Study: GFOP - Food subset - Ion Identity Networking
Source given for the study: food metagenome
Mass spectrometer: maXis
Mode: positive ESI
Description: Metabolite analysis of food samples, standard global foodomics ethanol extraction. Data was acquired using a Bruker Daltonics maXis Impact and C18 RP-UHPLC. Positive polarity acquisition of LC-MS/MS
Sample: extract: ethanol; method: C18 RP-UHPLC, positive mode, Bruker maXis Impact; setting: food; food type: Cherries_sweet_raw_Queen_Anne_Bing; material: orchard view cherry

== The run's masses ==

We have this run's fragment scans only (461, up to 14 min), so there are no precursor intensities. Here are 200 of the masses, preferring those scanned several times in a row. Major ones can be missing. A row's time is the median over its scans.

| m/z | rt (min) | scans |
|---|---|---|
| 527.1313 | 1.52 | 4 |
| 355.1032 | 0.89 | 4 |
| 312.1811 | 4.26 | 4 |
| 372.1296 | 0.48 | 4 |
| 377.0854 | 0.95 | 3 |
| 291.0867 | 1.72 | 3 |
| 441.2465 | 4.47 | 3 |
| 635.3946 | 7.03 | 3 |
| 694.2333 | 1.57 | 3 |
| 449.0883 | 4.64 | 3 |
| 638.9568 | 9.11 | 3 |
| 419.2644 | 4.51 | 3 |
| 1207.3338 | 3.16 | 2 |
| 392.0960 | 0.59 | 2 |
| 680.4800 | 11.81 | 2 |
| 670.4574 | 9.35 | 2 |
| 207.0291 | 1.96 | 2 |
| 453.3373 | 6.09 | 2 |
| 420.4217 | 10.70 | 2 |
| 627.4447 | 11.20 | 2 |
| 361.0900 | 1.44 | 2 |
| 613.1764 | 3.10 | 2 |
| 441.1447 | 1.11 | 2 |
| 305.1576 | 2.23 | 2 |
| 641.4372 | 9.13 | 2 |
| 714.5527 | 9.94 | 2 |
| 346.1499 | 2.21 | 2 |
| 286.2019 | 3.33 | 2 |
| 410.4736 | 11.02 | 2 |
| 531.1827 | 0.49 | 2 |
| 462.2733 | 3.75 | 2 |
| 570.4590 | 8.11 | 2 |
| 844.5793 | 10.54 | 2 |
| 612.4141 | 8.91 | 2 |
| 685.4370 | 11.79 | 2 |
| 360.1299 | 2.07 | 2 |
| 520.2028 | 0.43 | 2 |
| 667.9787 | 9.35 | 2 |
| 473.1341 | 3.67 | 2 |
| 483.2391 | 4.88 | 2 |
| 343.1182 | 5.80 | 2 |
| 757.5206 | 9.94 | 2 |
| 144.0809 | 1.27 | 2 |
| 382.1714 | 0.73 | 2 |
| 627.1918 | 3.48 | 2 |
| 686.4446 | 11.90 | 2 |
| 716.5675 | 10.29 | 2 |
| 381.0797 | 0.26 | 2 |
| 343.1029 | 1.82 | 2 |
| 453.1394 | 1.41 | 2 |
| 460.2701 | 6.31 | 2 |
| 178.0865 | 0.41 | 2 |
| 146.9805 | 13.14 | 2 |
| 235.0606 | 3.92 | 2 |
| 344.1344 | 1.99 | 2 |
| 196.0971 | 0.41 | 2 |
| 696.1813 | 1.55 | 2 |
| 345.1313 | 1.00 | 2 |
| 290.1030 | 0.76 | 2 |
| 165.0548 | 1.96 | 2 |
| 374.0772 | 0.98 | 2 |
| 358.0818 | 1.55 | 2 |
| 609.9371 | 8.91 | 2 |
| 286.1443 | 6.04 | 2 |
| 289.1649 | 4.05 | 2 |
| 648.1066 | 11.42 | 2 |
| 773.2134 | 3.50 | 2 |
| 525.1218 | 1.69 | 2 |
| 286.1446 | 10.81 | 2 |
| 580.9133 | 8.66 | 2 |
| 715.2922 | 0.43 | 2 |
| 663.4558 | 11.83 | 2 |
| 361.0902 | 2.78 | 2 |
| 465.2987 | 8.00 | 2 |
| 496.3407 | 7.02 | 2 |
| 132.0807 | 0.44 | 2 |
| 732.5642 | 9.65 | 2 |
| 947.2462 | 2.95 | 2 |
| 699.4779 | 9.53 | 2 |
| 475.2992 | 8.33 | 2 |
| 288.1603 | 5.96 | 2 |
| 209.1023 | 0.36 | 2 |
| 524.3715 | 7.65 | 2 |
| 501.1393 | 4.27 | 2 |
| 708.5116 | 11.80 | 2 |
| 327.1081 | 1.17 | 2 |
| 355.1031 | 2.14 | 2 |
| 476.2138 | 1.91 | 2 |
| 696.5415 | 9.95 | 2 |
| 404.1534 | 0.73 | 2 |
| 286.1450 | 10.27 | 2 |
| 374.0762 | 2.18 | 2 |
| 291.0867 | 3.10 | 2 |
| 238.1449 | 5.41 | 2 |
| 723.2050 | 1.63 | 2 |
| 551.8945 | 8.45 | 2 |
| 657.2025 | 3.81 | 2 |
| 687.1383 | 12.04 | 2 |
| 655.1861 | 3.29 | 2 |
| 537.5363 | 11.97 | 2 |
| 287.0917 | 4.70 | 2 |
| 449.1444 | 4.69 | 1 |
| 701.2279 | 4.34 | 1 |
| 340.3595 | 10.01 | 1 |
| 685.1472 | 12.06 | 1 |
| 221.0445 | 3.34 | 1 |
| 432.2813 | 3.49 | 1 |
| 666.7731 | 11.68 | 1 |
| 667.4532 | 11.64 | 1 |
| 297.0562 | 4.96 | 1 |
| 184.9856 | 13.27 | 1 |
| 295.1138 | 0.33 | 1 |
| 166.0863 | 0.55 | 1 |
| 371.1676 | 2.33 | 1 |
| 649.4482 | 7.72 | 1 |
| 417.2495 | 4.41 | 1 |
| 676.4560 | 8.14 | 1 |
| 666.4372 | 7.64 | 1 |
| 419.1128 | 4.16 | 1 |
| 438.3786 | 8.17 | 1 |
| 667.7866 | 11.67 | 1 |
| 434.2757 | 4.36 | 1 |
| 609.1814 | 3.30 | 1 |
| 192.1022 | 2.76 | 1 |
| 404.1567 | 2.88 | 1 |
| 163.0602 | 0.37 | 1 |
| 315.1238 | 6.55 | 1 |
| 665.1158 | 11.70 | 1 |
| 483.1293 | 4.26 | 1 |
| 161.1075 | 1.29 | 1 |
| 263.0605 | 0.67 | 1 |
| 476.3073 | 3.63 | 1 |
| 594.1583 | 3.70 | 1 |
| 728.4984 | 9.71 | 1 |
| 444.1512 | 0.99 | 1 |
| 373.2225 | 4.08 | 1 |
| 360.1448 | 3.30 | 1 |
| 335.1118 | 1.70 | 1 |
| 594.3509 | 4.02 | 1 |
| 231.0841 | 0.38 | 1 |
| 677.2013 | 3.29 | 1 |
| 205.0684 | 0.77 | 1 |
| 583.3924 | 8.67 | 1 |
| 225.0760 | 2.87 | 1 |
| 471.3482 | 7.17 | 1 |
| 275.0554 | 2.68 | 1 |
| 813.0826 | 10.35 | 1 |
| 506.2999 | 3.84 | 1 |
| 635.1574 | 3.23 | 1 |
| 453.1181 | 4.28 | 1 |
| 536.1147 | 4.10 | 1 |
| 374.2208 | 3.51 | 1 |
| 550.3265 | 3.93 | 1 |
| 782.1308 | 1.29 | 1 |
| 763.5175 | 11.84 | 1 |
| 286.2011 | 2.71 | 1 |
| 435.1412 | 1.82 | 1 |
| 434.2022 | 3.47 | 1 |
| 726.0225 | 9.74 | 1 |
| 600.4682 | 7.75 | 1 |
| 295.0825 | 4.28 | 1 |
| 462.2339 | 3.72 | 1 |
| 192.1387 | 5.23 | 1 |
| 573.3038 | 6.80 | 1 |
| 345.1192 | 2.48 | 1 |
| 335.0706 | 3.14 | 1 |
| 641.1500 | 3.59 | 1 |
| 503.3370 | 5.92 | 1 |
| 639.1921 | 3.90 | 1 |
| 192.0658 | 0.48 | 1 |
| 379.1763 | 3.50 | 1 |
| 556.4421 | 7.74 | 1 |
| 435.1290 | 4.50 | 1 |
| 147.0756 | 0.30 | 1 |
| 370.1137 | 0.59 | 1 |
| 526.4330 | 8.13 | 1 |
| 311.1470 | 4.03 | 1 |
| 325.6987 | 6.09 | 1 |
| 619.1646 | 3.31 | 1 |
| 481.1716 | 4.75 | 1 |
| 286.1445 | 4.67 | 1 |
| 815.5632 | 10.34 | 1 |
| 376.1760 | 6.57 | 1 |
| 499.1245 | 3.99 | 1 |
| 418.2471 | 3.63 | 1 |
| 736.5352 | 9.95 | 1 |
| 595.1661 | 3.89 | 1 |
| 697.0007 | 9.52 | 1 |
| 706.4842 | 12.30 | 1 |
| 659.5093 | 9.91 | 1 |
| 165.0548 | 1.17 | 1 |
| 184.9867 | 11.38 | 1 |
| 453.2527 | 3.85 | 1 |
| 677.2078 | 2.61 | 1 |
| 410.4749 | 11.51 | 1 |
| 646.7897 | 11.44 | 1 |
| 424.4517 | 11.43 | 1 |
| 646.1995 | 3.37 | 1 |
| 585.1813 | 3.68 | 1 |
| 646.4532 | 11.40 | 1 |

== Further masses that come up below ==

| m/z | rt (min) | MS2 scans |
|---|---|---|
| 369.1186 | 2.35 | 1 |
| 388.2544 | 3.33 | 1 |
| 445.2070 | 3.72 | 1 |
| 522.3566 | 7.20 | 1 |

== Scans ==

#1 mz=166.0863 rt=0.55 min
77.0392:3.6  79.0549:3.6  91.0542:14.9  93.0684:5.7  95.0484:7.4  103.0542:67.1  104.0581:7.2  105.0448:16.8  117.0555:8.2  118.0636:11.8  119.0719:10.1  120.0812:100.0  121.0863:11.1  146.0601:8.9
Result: Tentatively Phenylalanine, NC(Cc1ccccc1)C(=O)O (C9H11NO2, [M+H]+). (p = 0.65).
Fragment ions: 91.0542: C7H7+; 95.0484: C6H7O+; 103.0542: C8H7+; 120.0812: C8H10N+
Possible structures for C9H11NO2 [M+H]+ (probability): 65% Phenylalanine, NC(Cc1ccccc1)C(=O)O; 35% other

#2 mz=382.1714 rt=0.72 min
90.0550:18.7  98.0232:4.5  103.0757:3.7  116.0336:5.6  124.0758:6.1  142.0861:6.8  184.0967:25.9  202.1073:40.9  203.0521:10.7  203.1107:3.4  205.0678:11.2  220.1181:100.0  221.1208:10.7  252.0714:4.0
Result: [M+H]+ of C15H27NO10; a weak lead is CC(C)(COC1OC(CO)C(O)C(O)C1O)C(O)C(=O)NCCC(=O)O or something close to it. (p = 0.56). Class: Fatty Acyls.
Fragment ions: 90.0550: C3H8NO2+; 98.0232: C4H4NO2+; 116.0336: C4H6NO3+; 124.0758: C7H10NO+; 142.0861: C7H12NO2+; 184.0967: C9H14NO3+; 202.1073: C9H16NO4+; 220.1181: C9H18NO5+; 252.0714: C8H14NO8+
Possible structures for C15H27NO10 [M+H]+ (probability): 24% CC(C)(COC1OC(CO)C(O)C(O)C1O)C(O)C(=O)NCCC(=O)O; 76% other

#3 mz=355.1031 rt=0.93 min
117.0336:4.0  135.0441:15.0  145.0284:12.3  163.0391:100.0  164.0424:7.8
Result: Neutral formula C16H18O9 ([M+H]+); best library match Chlorogenic Acid, SMILES O=C(C=Cc1ccc(O)c(O)c1)OC1CC(O)(C(=O)O)CC(O)C1O. Could also be Cryptochlorogenic acid (O=C(C=Cc1ccc(O)c(O)c1)OC1C(O)CC(O)(C(=O)O)CC1O).
Fragment ions: 117.0336: C8H5O+; 135.0441: C8H7O2+; 145.0284: C9H5O2+; 163.0391: C9H7O3+

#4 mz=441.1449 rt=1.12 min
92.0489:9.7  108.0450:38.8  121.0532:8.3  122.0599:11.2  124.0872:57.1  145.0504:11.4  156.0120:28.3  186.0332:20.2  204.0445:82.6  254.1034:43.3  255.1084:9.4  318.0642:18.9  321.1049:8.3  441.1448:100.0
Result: Likely Cc1cc(C)nc(NS(=O)(=O)c2ccc(NC3OC(CO)C(O)C(O)C3O)cc2)n1 (C18H24N4O7S, [M+H]+). (p = 0.76). Class: Benzene and substituted derivatives.
Fragment ions: 92.0489: C6H6N+; 108.0450: C6H6NO+; 121.0532: C7H7NO+•; 122.0599: C7H8NO+; 124.0872: C6H10N3+ (piece *Nc1nc(C)cc(C)n1); 156.0120: C6H6NO2S+; 254.1034: C12H16NO5+ (piece *c1ccc(NC2OC(CO)C(O)C(O)C2O)cc1); 318.0642: C12H16NO7S+ (piece *S(=O)(=O)c1ccc(NC2OC(CO)C(O)C(O)C2O)cc1); 441.1448: C18H25N4O7S+ (precursor)
Possible structures for C18H24N4O7S [M+H]+ (probability): 76% Cc1cc(C)nc(NS(=O)(=O)c2ccc(NC3OC(CO)C(O)C(O)C3O)cc2)n1; 24% other

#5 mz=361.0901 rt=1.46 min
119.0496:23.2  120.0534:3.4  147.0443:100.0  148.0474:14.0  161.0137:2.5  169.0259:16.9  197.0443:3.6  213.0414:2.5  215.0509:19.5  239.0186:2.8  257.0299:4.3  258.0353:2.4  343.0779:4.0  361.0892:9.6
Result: C16H18O8, [M+Na]+: 1,3,4-trihydroxy-5-[(E)-3-(4-hydroxyphenyl)prop-2-enoyl]oxycyclohexane-1-carboxylic acid or an isomer (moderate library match). O=C(C=Cc1ccc(O)cc1)OC1CC(O)(C(=O)O)CC(O)C1O.
Fragment ions: 119.0496: C8H7O+; 147.0443: C9H7O2+; 169.0259: C9H6NaO2+; 197.0443: C9H9O5+; 343.0779: C16H16NaO7+; 361.0892: C16H18NaO8+ (precursor)

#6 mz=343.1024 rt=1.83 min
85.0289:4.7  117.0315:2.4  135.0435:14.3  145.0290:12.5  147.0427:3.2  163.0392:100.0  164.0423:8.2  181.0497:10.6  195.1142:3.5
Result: [M+H]+ of C15H18O9; a weak lead is Caffeic acid hexoside, O=C(C=Cc1ccc(O)c(O)c1)OC1OC(CO)C(O)C(O)C1O or something close to it. (p = 0.60).
Fragment ions: 85.0289: C4H5O2+; 135.0435: C8H7O2+; 145.0290: C9H5O2+; 163.0392: C9H7O3+; 181.0497: C9H9O4+

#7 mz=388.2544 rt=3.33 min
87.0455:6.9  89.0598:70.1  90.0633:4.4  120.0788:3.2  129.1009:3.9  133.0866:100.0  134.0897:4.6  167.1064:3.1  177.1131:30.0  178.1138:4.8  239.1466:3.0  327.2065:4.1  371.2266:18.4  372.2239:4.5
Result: Likely Octaethylene glycol, OCCOCCOCCOCCOCCOCCOCCOCCO (C16H34O9, [M+NH4]+). (p = 0.89). Class: Organooxygen compounds.
Fragment ions: 89.0598: C4H9O2+ (piece *CCOCCO); 133.0866: C6H13O3+ (piece *CCOCCOCCO); 177.1131: C8H17O4+ (piece *CCOCCOCCOCCO); 371.2266: C16H35O9+; 372.2239: C15H34NO9+
Possible structures for C16H34O9 [M+NH4]+ (probability): 89% Octaethylene glycol, OCCOCCOCCOCCOCCOCCOCCOCCO; 11% other

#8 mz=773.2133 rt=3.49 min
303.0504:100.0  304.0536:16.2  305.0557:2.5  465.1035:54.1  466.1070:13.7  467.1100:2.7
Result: [M+H]+ of C33H40O21; a weak lead is CC1OC(OCC2OC(Oc3cc(O)c4c(=O)c(OC5OC(CO)C(O)C(O)C5O)c(-c5ccc(O)c(O)c5)oc4c3)C(O)C(O)C2O)C(O)C(O)C1O or something close to it. (p = 0.53). Class: Flavonoids.
Fragment ions: 303.0504: C15H11O7+; 465.1035: C21H21O12+

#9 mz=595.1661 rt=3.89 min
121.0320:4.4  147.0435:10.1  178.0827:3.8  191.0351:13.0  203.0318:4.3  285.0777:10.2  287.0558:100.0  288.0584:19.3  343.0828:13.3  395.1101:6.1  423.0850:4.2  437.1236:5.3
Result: [M]+ of C27H31O15; a weak lead is Cyanidin-3-O-rutinoside, CC1OC(OCC2OC(Oc3cc4c(O)cc(O)cc4[o+]c3-c3ccc(O)c(O)c3)C(O)C(O)C2O)C(O)C(O)C1O or something close to it. (p = 0.58).
Fragment ions: 147.0435: C9H7O2+; 287.0558: C15H11O6+; 343.0828: C18H15O7+; 437.1236: C24H21O8+
Possible structures for C27H31O15 [M]+ (probability): 34% Cyanidin-3-O-rutinoside, CC1OC(OCC2OC(Oc3cc4c(O)cc(O)cc4[o+]c3-c3ccc(O)c(O)c3)C(O)C(O)C2O)C(O)C(O)C1O; 66% other

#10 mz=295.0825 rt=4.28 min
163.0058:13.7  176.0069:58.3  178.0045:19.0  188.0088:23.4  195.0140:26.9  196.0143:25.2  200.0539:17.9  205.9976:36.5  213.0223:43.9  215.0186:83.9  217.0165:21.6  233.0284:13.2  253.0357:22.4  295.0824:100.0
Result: Tentatively Triflumizole F, CCCOCC(N)=Nc1ccc(Cl)cc1C(F)(F)F (C12H14ClF3N2O, [M+H]+). (p = 0.68).
Fragment ions: 176.0069: C7H5ClF2N+; 188.0088: C5H6ClF3NO+; 195.0140: C6H6ClF2N2O+; 196.0143: C7H6ClF3N+; 205.9976: C8H4ClF3N+; 233.0284: C9H8ClF2N2O+; 253.0357: C9H9ClF3N2O+; 295.0824: C12H15ClF3N2O+ (precursor)
Possible structures for C12H14ClF3N2O [M+H]+ (probability): 68% Triflumizole F, CCCOCC(N)=Nc1ccc(Cl)cc1C(F)(F)F; 5% CC(C)NCC(=O)Nc1ccc(Cl)cc1C(F)(F)F; 27% other

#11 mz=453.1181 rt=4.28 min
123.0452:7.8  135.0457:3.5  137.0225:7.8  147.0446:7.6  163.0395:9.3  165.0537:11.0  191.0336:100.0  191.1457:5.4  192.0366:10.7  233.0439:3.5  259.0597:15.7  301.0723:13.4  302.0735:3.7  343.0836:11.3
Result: Tentatively Cinchonain-Ib, O=C1CC(c2ccc(O)c(O)c2)c2c(cc(O)c3c2OC(c2ccc(O)c(O)c2)C(O)C3)O1 (C24H20O9, [M+H]+). (p = 0.65).
Fragment ions: 137.0225: C7H5O3+; 147.0446: C9H7O2+; 163.0395: C9H7O3+; 165.0537: C9H9O3+; 191.0336: C10H7O4+; 259.0597: C14H11O5+
Possible structures for C24H20O9 [M+H]+ (probability): 65% Cinchonain-Ib, O=C1CC(c2ccc(O)c(O)c2)c2c(cc(O)c3c2OC(c2ccc(O)c(O)c2)C(O)C3)O1; 5% cinchonain Id, O=C1CC(c2ccc(O)c(O)c2)c2c(O)cc3c(c2O1)CC(O)C(c1ccc(O)c(O)c1)O3; 4% O=C1CC(c2ccc(O)c(O)c2)c2c(cc3c(c2O)CC(O)C(c2ccc(O)c(O)c2)O3)O1; 26% other

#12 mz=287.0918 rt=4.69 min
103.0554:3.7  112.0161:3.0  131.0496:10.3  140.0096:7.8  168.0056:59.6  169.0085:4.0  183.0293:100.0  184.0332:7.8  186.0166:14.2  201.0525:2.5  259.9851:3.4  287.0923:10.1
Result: Putatively Dihydrooroxylin A (C16H14O5, [M+H]+): COc1c(O)cc2c(c1O)C(=O)CC(c1ccccc1)O2.
Fragment ions: 131.0496: C9H7O+; 168.0056: C7H4O5+•; 183.0293: C8H7O5+; 287.0923: C16H15O5+ (precursor)

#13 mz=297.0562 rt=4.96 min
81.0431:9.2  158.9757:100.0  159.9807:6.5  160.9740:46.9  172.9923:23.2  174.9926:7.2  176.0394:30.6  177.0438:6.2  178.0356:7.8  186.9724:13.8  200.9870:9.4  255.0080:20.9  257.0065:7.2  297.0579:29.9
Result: [M+H]+ of C14H14Cl2N2O: imazalil, C=CCOC(Cn1ccnc1)c1ccc(Cl)cc1Cl. (p = 0.99).
Fragment ions: 158.9757: C7H5Cl2+; 172.9923: C8H7Cl2+; 176.0394: C11H9Cl+•; 200.9870: C9H7Cl2O+; 255.0080: C11H9Cl2N2O+; 297.0579: C14H15Cl2N2O+ (precursor)
Possible structures for C14H14Cl2N2O [M+H]+ (probability): 99% imazalil, C=CCOC(Cn1ccnc1)c1ccc(Cl)cc1Cl; 1% other

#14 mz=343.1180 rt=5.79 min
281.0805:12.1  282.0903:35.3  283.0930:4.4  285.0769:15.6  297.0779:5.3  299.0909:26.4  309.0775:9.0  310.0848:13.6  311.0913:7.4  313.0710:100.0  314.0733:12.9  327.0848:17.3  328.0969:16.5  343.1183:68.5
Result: [M+H]+ of Scutellarein tetramethyl ether (C19H18O6); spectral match. COc1ccc(-c2cc(=O)c3c(OC)c(OC)c(OC)cc3o2)cc1.
Fragment ions: 281.0805: C17H13O4+; 285.0769: C16H13O5+; 299.0909: C17H15O5+; 310.0848: C18H14O5+•; 311.0913: C18H15O5+; 313.0710: C17H13O6+; 343.1183: C19H19O6+ (precursor)

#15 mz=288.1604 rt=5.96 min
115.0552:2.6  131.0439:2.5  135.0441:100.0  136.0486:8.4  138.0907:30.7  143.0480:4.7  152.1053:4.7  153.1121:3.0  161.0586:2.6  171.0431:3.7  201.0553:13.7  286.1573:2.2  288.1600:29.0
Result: Putatively Piperanine (C17H21NO3, [M+H]+): O=C(C=CCCc1ccc2c(c1)OCO2)N1CCCCC1 Stereochemistry is not determined.
Fragment ions: 135.0441: C8H7O2+ methylenedioxybenzyl or methoxybenzoyl; 138.0907: C8H12NO+ (piece *C=CC(=O)N1CCCCC1)

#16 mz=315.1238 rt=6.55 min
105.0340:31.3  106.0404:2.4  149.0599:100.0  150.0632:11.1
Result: [M+H]+ of C18H18O5; probably Diethylene glycol dibenzoate, O=C(OCCOCCOC(=O)c1ccccc1)c1ccccc1 or a near isomer. (p = 0.89).
Fragment ions: 105.0340: C7H5O+; 149.0599: C9H9O2+
Possible structures for C18H18O5 [M+H]+ (probability): 42% Diethylene glycol dibenzoate, O=C(OCCOCCOC(=O)c1ccccc1)c1ccccc1; 58% other

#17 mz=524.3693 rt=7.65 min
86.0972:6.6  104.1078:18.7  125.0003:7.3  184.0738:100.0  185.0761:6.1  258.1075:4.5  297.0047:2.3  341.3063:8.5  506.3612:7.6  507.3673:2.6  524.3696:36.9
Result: Fragments are those of a lysophosphatidylcholine. Mass fits LPC 18:0, C26H54NO7P, as [M+H]+. The spectrum gives chain length, not branching or attachment site.
Fragment ions: 86.0972: C5H12N+; 104.1078: C5H14NO+; 125.0003: C2H6O4P+; 184.0738: C5H15NO4P+; 341.3063: C21H41O3+; 506.3612: C26H53NO6P+; 524.3696: C26H55NO7P+ (precursor)

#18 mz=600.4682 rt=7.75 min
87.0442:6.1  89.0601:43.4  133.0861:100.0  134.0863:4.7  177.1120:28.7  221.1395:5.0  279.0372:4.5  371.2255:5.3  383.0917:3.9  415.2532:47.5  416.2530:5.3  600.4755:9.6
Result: [M+NH4]+ of C30H62O10; probably Polidocanol, CCCCCCCCCCCCOCCOCCOCCOCCOCCOCCOCCOCCOCCO or a near isomer. (p = 0.73).
Fragment ions: 87.0442: C4H7O2+; 89.0601: C4H9O2+; 133.0861: C6H13O3+; 177.1120: C8H17O4+; 415.2532: C18H39O10+; 600.4755: C30H66NO10+ (precursor)

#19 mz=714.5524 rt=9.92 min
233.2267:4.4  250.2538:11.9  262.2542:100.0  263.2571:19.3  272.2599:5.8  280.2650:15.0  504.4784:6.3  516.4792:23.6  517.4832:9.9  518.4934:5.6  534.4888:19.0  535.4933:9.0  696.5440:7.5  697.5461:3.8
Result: A weak lead: HexCer 34:2;O3, C40H75NO9, [M+H]+. (p = 0.53).
Fragment ions: 233.2267: C17H29+; 250.2538: C17H32N+; 262.2542: C18H32N+; 504.4784: C33H62NO2+; 516.4792: C34H62NO2+; 518.4934: C34H64NO2+; 534.4888: C34H64NO3+; 696.5440: C40H74NO8+

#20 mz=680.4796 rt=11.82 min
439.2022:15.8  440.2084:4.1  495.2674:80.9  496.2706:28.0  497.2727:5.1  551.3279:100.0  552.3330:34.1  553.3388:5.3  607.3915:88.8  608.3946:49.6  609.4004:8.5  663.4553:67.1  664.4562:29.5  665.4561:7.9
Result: Likely Tris(2,4-di-tert-butylphenyl)phosphate, CC(C)(C)c1ccc(OP(=O)(Oc2ccc(C(C)(C)C)cc2C(C)(C)C)Oc2ccc(C(C)(C)C)cc2C(C)(C)C)c(C(C)(C)C)c1 (C42H63O4P, [M+NH4]+). (p = 0.80).
Fragment ions: 439.2022: C26H32O4P+; 495.2674: C30H40O4P+; 551.3279: C34H48O4P+; 607.3915: C38H56O4P+; 663.4553: C42H64O4P+
Possible structures for C42H63O4P [M+NH4]+ (probability): 80% Tris(2,4-di-tert-butylphenyl)phosphate, CC(C)(C)c1ccc(OP(=O)(Oc2ccc(C(C)(C)C)cc2C(C)(C)C)Oc2ccc(C(C)(C)C)cc2C(C)(C)C)c(C(C)(C)C)c1; 20% other

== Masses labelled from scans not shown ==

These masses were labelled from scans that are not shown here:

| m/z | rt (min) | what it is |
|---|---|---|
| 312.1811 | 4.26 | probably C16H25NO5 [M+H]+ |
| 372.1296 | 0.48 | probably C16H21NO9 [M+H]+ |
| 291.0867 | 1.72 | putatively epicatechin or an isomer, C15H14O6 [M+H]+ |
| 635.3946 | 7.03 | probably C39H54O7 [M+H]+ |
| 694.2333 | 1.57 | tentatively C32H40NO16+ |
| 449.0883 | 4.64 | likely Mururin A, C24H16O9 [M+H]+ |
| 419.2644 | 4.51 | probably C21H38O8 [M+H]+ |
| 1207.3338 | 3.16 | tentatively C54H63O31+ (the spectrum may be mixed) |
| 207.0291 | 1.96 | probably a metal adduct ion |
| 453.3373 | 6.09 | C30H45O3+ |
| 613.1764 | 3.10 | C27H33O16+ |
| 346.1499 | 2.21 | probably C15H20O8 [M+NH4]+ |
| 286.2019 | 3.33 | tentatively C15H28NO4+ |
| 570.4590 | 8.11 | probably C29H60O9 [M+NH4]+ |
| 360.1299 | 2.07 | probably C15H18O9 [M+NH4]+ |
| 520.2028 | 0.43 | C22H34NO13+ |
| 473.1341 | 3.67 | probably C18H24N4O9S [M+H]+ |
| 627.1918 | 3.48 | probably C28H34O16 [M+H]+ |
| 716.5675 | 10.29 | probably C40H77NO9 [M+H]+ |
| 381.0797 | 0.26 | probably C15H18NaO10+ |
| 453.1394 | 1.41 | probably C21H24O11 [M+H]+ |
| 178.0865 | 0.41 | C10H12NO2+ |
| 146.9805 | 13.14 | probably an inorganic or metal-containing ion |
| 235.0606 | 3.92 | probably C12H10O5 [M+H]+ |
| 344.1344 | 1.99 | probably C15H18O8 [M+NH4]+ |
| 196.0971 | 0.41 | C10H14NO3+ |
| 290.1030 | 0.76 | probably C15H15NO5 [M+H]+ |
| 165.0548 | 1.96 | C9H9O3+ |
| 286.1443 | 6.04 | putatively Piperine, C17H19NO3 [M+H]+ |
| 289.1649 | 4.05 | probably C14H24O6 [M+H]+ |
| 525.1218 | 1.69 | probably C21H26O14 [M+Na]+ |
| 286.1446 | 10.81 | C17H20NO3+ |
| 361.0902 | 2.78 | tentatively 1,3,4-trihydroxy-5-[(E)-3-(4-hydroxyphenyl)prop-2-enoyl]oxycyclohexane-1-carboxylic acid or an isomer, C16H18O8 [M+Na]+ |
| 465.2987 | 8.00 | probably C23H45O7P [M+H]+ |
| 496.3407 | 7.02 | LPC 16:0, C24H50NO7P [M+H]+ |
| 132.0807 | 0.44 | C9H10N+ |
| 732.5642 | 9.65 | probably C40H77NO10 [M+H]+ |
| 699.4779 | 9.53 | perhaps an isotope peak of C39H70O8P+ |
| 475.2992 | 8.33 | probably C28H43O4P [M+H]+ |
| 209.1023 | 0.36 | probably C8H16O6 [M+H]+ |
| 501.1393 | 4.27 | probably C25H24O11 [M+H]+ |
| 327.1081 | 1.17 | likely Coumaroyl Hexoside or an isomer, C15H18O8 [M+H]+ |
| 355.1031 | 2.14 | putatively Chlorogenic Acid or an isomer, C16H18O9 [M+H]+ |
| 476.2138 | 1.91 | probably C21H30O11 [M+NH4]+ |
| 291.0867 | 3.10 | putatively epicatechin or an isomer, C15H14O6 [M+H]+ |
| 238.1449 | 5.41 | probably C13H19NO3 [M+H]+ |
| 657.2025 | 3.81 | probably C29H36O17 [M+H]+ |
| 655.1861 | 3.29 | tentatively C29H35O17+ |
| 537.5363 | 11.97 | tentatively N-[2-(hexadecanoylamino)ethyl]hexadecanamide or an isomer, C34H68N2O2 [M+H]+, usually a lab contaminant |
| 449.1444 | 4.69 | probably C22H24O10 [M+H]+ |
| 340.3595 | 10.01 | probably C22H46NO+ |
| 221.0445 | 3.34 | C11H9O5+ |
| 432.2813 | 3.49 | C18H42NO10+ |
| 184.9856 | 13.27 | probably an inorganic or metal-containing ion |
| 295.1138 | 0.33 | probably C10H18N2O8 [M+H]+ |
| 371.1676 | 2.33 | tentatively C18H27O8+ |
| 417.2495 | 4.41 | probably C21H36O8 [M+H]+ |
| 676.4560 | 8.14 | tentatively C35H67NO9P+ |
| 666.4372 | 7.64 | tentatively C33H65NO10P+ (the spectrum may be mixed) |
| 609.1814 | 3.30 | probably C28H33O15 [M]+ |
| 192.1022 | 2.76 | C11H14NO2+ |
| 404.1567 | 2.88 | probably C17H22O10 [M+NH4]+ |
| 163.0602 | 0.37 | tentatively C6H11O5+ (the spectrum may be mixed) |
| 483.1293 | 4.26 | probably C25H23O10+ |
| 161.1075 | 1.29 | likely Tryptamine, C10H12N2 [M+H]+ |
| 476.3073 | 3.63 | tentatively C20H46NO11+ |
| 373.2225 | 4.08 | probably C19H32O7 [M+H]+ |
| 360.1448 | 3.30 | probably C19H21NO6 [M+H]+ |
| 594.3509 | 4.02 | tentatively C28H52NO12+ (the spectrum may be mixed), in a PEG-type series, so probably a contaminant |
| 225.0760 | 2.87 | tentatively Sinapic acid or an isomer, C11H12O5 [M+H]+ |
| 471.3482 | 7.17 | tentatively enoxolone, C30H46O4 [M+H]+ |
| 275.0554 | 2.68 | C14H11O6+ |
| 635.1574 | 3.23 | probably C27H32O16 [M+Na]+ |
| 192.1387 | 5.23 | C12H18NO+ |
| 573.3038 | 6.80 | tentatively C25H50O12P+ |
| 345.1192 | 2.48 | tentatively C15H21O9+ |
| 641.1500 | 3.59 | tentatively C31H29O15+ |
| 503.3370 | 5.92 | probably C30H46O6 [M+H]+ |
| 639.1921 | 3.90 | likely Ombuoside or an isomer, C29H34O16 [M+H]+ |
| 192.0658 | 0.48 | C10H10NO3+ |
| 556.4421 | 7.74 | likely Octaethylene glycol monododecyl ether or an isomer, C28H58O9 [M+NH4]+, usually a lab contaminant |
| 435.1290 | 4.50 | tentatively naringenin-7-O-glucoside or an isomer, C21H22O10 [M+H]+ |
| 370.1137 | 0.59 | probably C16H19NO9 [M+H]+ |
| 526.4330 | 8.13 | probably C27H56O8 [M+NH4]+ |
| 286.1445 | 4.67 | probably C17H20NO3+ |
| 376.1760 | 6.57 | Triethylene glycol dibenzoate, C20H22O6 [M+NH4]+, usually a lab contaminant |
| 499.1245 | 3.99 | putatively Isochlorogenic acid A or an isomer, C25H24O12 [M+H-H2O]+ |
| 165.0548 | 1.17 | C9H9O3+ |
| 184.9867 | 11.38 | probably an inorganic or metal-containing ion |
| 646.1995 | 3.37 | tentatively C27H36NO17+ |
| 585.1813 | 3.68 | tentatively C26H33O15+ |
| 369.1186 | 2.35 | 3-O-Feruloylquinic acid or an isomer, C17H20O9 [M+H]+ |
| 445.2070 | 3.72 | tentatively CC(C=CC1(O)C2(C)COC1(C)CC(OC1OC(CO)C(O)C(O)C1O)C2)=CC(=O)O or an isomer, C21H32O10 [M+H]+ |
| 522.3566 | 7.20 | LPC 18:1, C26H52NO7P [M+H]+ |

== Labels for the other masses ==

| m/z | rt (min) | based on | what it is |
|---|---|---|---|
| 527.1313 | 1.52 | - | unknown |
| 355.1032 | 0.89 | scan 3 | putatively Chlorogenic Acid or an isomer, C16H18O9 [M+H]+ |
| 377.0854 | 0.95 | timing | probably [M+Na]+ of the molecule that gives 355.1032 (putatively Chlorogenic Acid or an isomer) |
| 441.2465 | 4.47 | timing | probably [M+Na]+ of the molecule that gives 419.2644 (C21H38O8) |
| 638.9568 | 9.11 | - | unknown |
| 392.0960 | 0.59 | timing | probably [M+Na]+ of the molecule that gives 370.1137 (C16H19NO9) |
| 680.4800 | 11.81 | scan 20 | likely Tris(2,4-di-tert-butylphenyl)phosphate, C42H63O4P [M+NH4]+, usually a lab contaminant |
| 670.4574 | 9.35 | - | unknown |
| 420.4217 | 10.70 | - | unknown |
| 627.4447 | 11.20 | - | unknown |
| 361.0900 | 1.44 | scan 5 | tentatively 1,3,4-trihydroxy-5-[(E)-3-(4-hydroxyphenyl)prop-2-enoyl]oxycyclohexane-1-carboxylic acid or an isomer, C16H18O8 [M+Na]+ |
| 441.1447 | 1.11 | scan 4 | likely Cc1cc(C)nc(NS(=O)(=O)c2ccc(NC3OC(CO)C(O)C(O)C3O)cc2)n1, C18H24N4O7S [M+H]+ |
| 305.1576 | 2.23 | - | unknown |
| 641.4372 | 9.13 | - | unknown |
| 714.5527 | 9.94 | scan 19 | tentatively HexCer 34:2;O3, C40H75NO9 [M+H]+ |
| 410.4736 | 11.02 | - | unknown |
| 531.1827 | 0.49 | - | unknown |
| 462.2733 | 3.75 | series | probably an ethoxylated polymer, in a series 44.026 Da apart in neutral mass |
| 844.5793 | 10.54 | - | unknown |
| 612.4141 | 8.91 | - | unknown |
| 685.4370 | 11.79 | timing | probably [M+Na]+ of the molecule that gives 680.4800 (likely Tris(2,4-di-tert-butylphenyl)phosphate), usually a lab contaminant |
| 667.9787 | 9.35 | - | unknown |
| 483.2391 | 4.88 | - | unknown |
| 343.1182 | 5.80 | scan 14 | putatively Scutellarein tetramethyl ether, C19H18O6 [M+H]+ |
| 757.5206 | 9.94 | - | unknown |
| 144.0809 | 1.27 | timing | probably [M+H-NH3]+ of the molecule that gives 161.1075 (likely Tryptamine) |
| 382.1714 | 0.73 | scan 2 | tentatively CC(C)(COC1OC(CO)C(O)C(O)C1O)C(O)C(=O)NCCC(=O)O or an isomer, C15H27NO10 [M+H]+ |
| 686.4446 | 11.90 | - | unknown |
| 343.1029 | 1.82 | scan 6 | tentatively Caffeic acid hexoside or an isomer, C15H18O9 [M+H]+ |
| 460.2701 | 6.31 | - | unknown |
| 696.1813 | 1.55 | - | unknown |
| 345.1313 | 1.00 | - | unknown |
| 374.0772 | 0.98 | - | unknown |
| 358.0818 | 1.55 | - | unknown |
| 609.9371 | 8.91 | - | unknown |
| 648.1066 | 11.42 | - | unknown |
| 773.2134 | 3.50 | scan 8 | tentatively CC1OC(OCC2OC(Oc3cc(O)c4c(=O)c(OC5OC(CO)C(O)C(O)C5O)c(-c5ccc(O)c(O)c5)oc4c3)C(O)C(O)C2O)C(O)C(O)C1O or an isomer, C33H40O21 [M+H]+ |
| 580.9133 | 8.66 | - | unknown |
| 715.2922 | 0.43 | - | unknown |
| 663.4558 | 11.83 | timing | probably [M+H]+ of the molecule that gives 680.4800 (likely Tris(2,4-di-tert-butylphenyl)phosphate), usually a lab contaminant |
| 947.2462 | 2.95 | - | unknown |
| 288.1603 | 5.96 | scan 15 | putatively Piperanine, C17H21NO3 [M+H]+ |
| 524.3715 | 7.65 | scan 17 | LPC 18:0, C26H54NO7P [M+H]+ |
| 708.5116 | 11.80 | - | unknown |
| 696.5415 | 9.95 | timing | probably [M+H-H2O]+ of the molecule that gives 714.5527 (tentatively HexCer 34:2;O3) |
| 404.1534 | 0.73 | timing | probably [M+Na]+ of the molecule that gives 382.1714 (C15H27NO10) |
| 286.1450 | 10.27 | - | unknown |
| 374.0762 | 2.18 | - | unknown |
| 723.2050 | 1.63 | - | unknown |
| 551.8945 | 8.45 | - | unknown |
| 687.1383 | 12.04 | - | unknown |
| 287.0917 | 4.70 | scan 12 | putatively Dihydrooroxylin A, C16H14O5 [M+H]+ |
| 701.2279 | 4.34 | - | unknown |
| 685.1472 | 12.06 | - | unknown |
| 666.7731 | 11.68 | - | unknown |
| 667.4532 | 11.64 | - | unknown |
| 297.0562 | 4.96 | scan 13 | imazalil, C14H14Cl2N2O [M+H]+ |
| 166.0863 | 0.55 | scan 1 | tentatively Phenylalanine, C9H11NO2 [M+H]+ |
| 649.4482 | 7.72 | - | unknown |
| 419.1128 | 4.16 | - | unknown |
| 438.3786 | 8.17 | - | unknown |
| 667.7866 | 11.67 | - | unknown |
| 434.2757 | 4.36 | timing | probably [M+NH4]+ of the molecule that gives 417.2495 (C21H36O8) |
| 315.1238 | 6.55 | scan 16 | likely Diethylene glycol dibenzoate or an isomer, C18H18O5 [M+H]+, usually a lab contaminant |
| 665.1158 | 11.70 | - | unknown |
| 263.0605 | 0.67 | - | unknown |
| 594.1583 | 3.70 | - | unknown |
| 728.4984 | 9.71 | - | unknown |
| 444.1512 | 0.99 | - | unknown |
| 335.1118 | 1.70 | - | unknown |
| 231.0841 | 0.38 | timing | probably [M+Na]+ of the molecule that gives 209.1023 (C8H16O6) |
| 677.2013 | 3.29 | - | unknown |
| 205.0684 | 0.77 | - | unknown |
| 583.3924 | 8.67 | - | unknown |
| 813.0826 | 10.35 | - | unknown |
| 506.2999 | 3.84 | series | probably an ethoxylated polymer, in a series 44.026 Da apart in neutral mass |
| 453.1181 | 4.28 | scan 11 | tentatively Cinchonain-Ib, C24H20O9 [M+H]+ |
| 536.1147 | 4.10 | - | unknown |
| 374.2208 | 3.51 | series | probably an ethoxylated polymer, in a series 44.026 Da apart in neutral mass |
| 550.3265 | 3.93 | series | probably an ethoxylated polymer, in a series 44.026 Da apart in neutral mass |
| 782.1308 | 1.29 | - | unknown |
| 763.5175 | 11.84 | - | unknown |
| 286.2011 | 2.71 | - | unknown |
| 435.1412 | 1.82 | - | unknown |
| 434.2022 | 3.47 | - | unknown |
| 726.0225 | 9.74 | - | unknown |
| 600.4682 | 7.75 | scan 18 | likely Polidocanol or an isomer, C30H62O10 [M+NH4]+, usually a lab contaminant |
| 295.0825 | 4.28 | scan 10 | tentatively Triflumizole F, C12H14ClF3N2O [M+H]+ |
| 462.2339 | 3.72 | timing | probably [M+NH4]+ of the molecule that gives 445.2070 (C21H32O10) |
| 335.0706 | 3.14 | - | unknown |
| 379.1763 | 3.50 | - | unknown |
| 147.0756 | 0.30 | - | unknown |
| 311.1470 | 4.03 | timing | probably [M+Na]+ of the molecule that gives 289.1649 (C14H24O6) |
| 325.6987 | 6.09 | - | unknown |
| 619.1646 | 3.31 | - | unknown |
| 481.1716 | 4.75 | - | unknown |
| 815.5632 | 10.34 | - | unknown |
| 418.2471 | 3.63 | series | probably an ethoxylated polymer, in a series 44.026 Da apart in neutral mass |
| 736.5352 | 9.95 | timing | probably [M+Na]+ of the molecule that gives 714.5527 (tentatively HexCer 34:2;O3) |
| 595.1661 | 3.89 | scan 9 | tentatively Cyanidin-3-O-rutinoside or an isomer, C27H31O15 [M]+ |
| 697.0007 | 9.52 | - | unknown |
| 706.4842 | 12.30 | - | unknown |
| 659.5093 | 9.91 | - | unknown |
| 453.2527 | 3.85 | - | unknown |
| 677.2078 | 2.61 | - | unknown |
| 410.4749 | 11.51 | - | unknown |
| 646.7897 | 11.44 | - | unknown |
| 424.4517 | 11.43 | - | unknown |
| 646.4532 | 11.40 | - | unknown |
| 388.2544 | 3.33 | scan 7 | likely Octaethylene glycol, C16H34O9 [M+NH4]+, usually a lab contaminant |

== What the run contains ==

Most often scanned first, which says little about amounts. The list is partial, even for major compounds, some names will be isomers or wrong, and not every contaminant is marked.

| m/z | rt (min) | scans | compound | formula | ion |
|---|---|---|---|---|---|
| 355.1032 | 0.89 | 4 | putatively Chlorogenic Acid or an isomer | C16H18O9 | [M+H]+ |
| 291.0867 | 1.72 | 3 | putatively epicatechin or an isomer | C15H14O6 | [M+H]+ |
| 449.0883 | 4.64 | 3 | likely Mururin A | C24H16O9 | [M+H]+ |
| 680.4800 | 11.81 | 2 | likely Tris(2,4-di-tert-butylphenyl)phosphate, usually a lab contaminant | C42H63O4P | [M+NH4]+ |
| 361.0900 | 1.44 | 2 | tentatively 1,3,4-trihydroxy-5-[(E)-3-(4-hydroxyphenyl)prop-2-enoyl]oxycyclohexane-1-carboxylic acid or an isomer | C16H18O8 | [M+Na]+ |
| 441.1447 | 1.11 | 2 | likely Cc1cc(C)nc(NS(=O)(=O)c2ccc(NC3OC(CO)C(O)C(O)C3O)cc2)n1 | C18H24N4O7S | [M+H]+ |
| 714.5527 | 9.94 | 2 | tentatively HexCer 34:2;O3 | C40H75NO9 | [M+H]+ |
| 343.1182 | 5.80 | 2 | putatively Scutellarein tetramethyl ether | C19H18O6 | [M+H]+ |
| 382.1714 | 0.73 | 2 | tentatively CC(C)(COC1OC(CO)C(O)C(O)C1O)C(O)C(=O)NCCC(=O)O or an isomer | C15H27NO10 | [M+H]+ |
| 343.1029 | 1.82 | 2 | tentatively Caffeic acid hexoside or an isomer | C15H18O9 | [M+H]+ |
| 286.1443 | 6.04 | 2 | putatively Piperine | C17H19NO3 | [M+H]+ |
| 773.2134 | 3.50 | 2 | tentatively CC1OC(OCC2OC(Oc3cc(O)c4c(=O)c(OC5OC(CO)C(O)C(O)C5O)c(-c5ccc(O)c(O)c5)oc4c3)C(O)C(O)C2O)C(O)C(O)C1O or an isomer | C33H40O21 | [M+H]+ |
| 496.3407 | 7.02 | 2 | LPC 16:0 | C24H50NO7P | [M+H]+ |
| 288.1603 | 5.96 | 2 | putatively Piperanine | C17H21NO3 | [M+H]+ |
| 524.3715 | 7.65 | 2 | LPC 18:0 | C26H54NO7P | [M+H]+ |
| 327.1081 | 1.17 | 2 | likely Coumaroyl Hexoside or an isomer | C15H18O8 | [M+H]+ |
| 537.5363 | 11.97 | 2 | tentatively N-[2-(hexadecanoylamino)ethyl]hexadecanamide or an isomer, usually a lab contaminant | C34H68N2O2 | [M+H]+ |
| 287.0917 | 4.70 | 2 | putatively Dihydrooroxylin A | C16H14O5 | [M+H]+ |
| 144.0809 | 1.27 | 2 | likely Tryptamine | C10H12N2 | probably [M+H-NH3]+ |
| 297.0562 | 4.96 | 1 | imazalil | C14H14Cl2N2O | [M+H]+ |
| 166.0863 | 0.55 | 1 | tentatively Phenylalanine | C9H11NO2 | [M+H]+ |
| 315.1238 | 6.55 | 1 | likely Diethylene glycol dibenzoate or an isomer, usually a lab contaminant | C18H18O5 | [M+H]+ |
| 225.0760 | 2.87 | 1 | tentatively Sinapic acid or an isomer | C11H12O5 | [M+H]+ |
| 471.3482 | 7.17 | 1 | tentatively enoxolone | C30H46O4 | [M+H]+ |
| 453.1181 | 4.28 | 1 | tentatively Cinchonain-Ib | C24H20O9 | [M+H]+ |
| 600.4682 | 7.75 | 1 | likely Polidocanol or an isomer, usually a lab contaminant | C30H62O10 | [M+NH4]+ |
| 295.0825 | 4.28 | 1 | tentatively Triflumizole F | C12H14ClF3N2O | [M+H]+ |
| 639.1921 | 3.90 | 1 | likely Ombuoside or an isomer | C29H34O16 | [M+H]+ |
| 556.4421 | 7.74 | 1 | likely Octaethylene glycol monododecyl ether or an isomer, usually a lab contaminant | C28H58O9 | [M+NH4]+ |
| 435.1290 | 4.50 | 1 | tentatively naringenin-7-O-glucoside or an isomer | C21H22O10 | [M+H]+ |
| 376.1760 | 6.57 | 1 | Triethylene glycol dibenzoate, usually a lab contaminant | C20H22O6 | [M+NH4]+ |
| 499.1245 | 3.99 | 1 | putatively Isochlorogenic acid A or an isomer | C25H24O12 | [M+H-H2O]+ |
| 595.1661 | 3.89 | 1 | tentatively Cyanidin-3-O-rutinoside or an isomer | C27H31O15 | [M]+ |
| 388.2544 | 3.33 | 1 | likely Octaethylene glycol, usually a lab contaminant | C16H34O9 | [M+NH4]+ |
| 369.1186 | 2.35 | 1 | 3-O-Feruloylquinic acid or an isomer | C17H20O9 | [M+H]+ |
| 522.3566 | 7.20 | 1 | LPC 18:1 | C26H52NO7P | [M+H]+ |
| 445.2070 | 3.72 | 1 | tentatively CC(C=CC1(O)C2(C)COC1(C)CC(OC1OC(CO)C(O)C(O)C1O)C2)=CC(=O)O or an isomer | C21H32O10 | [M+H]+ |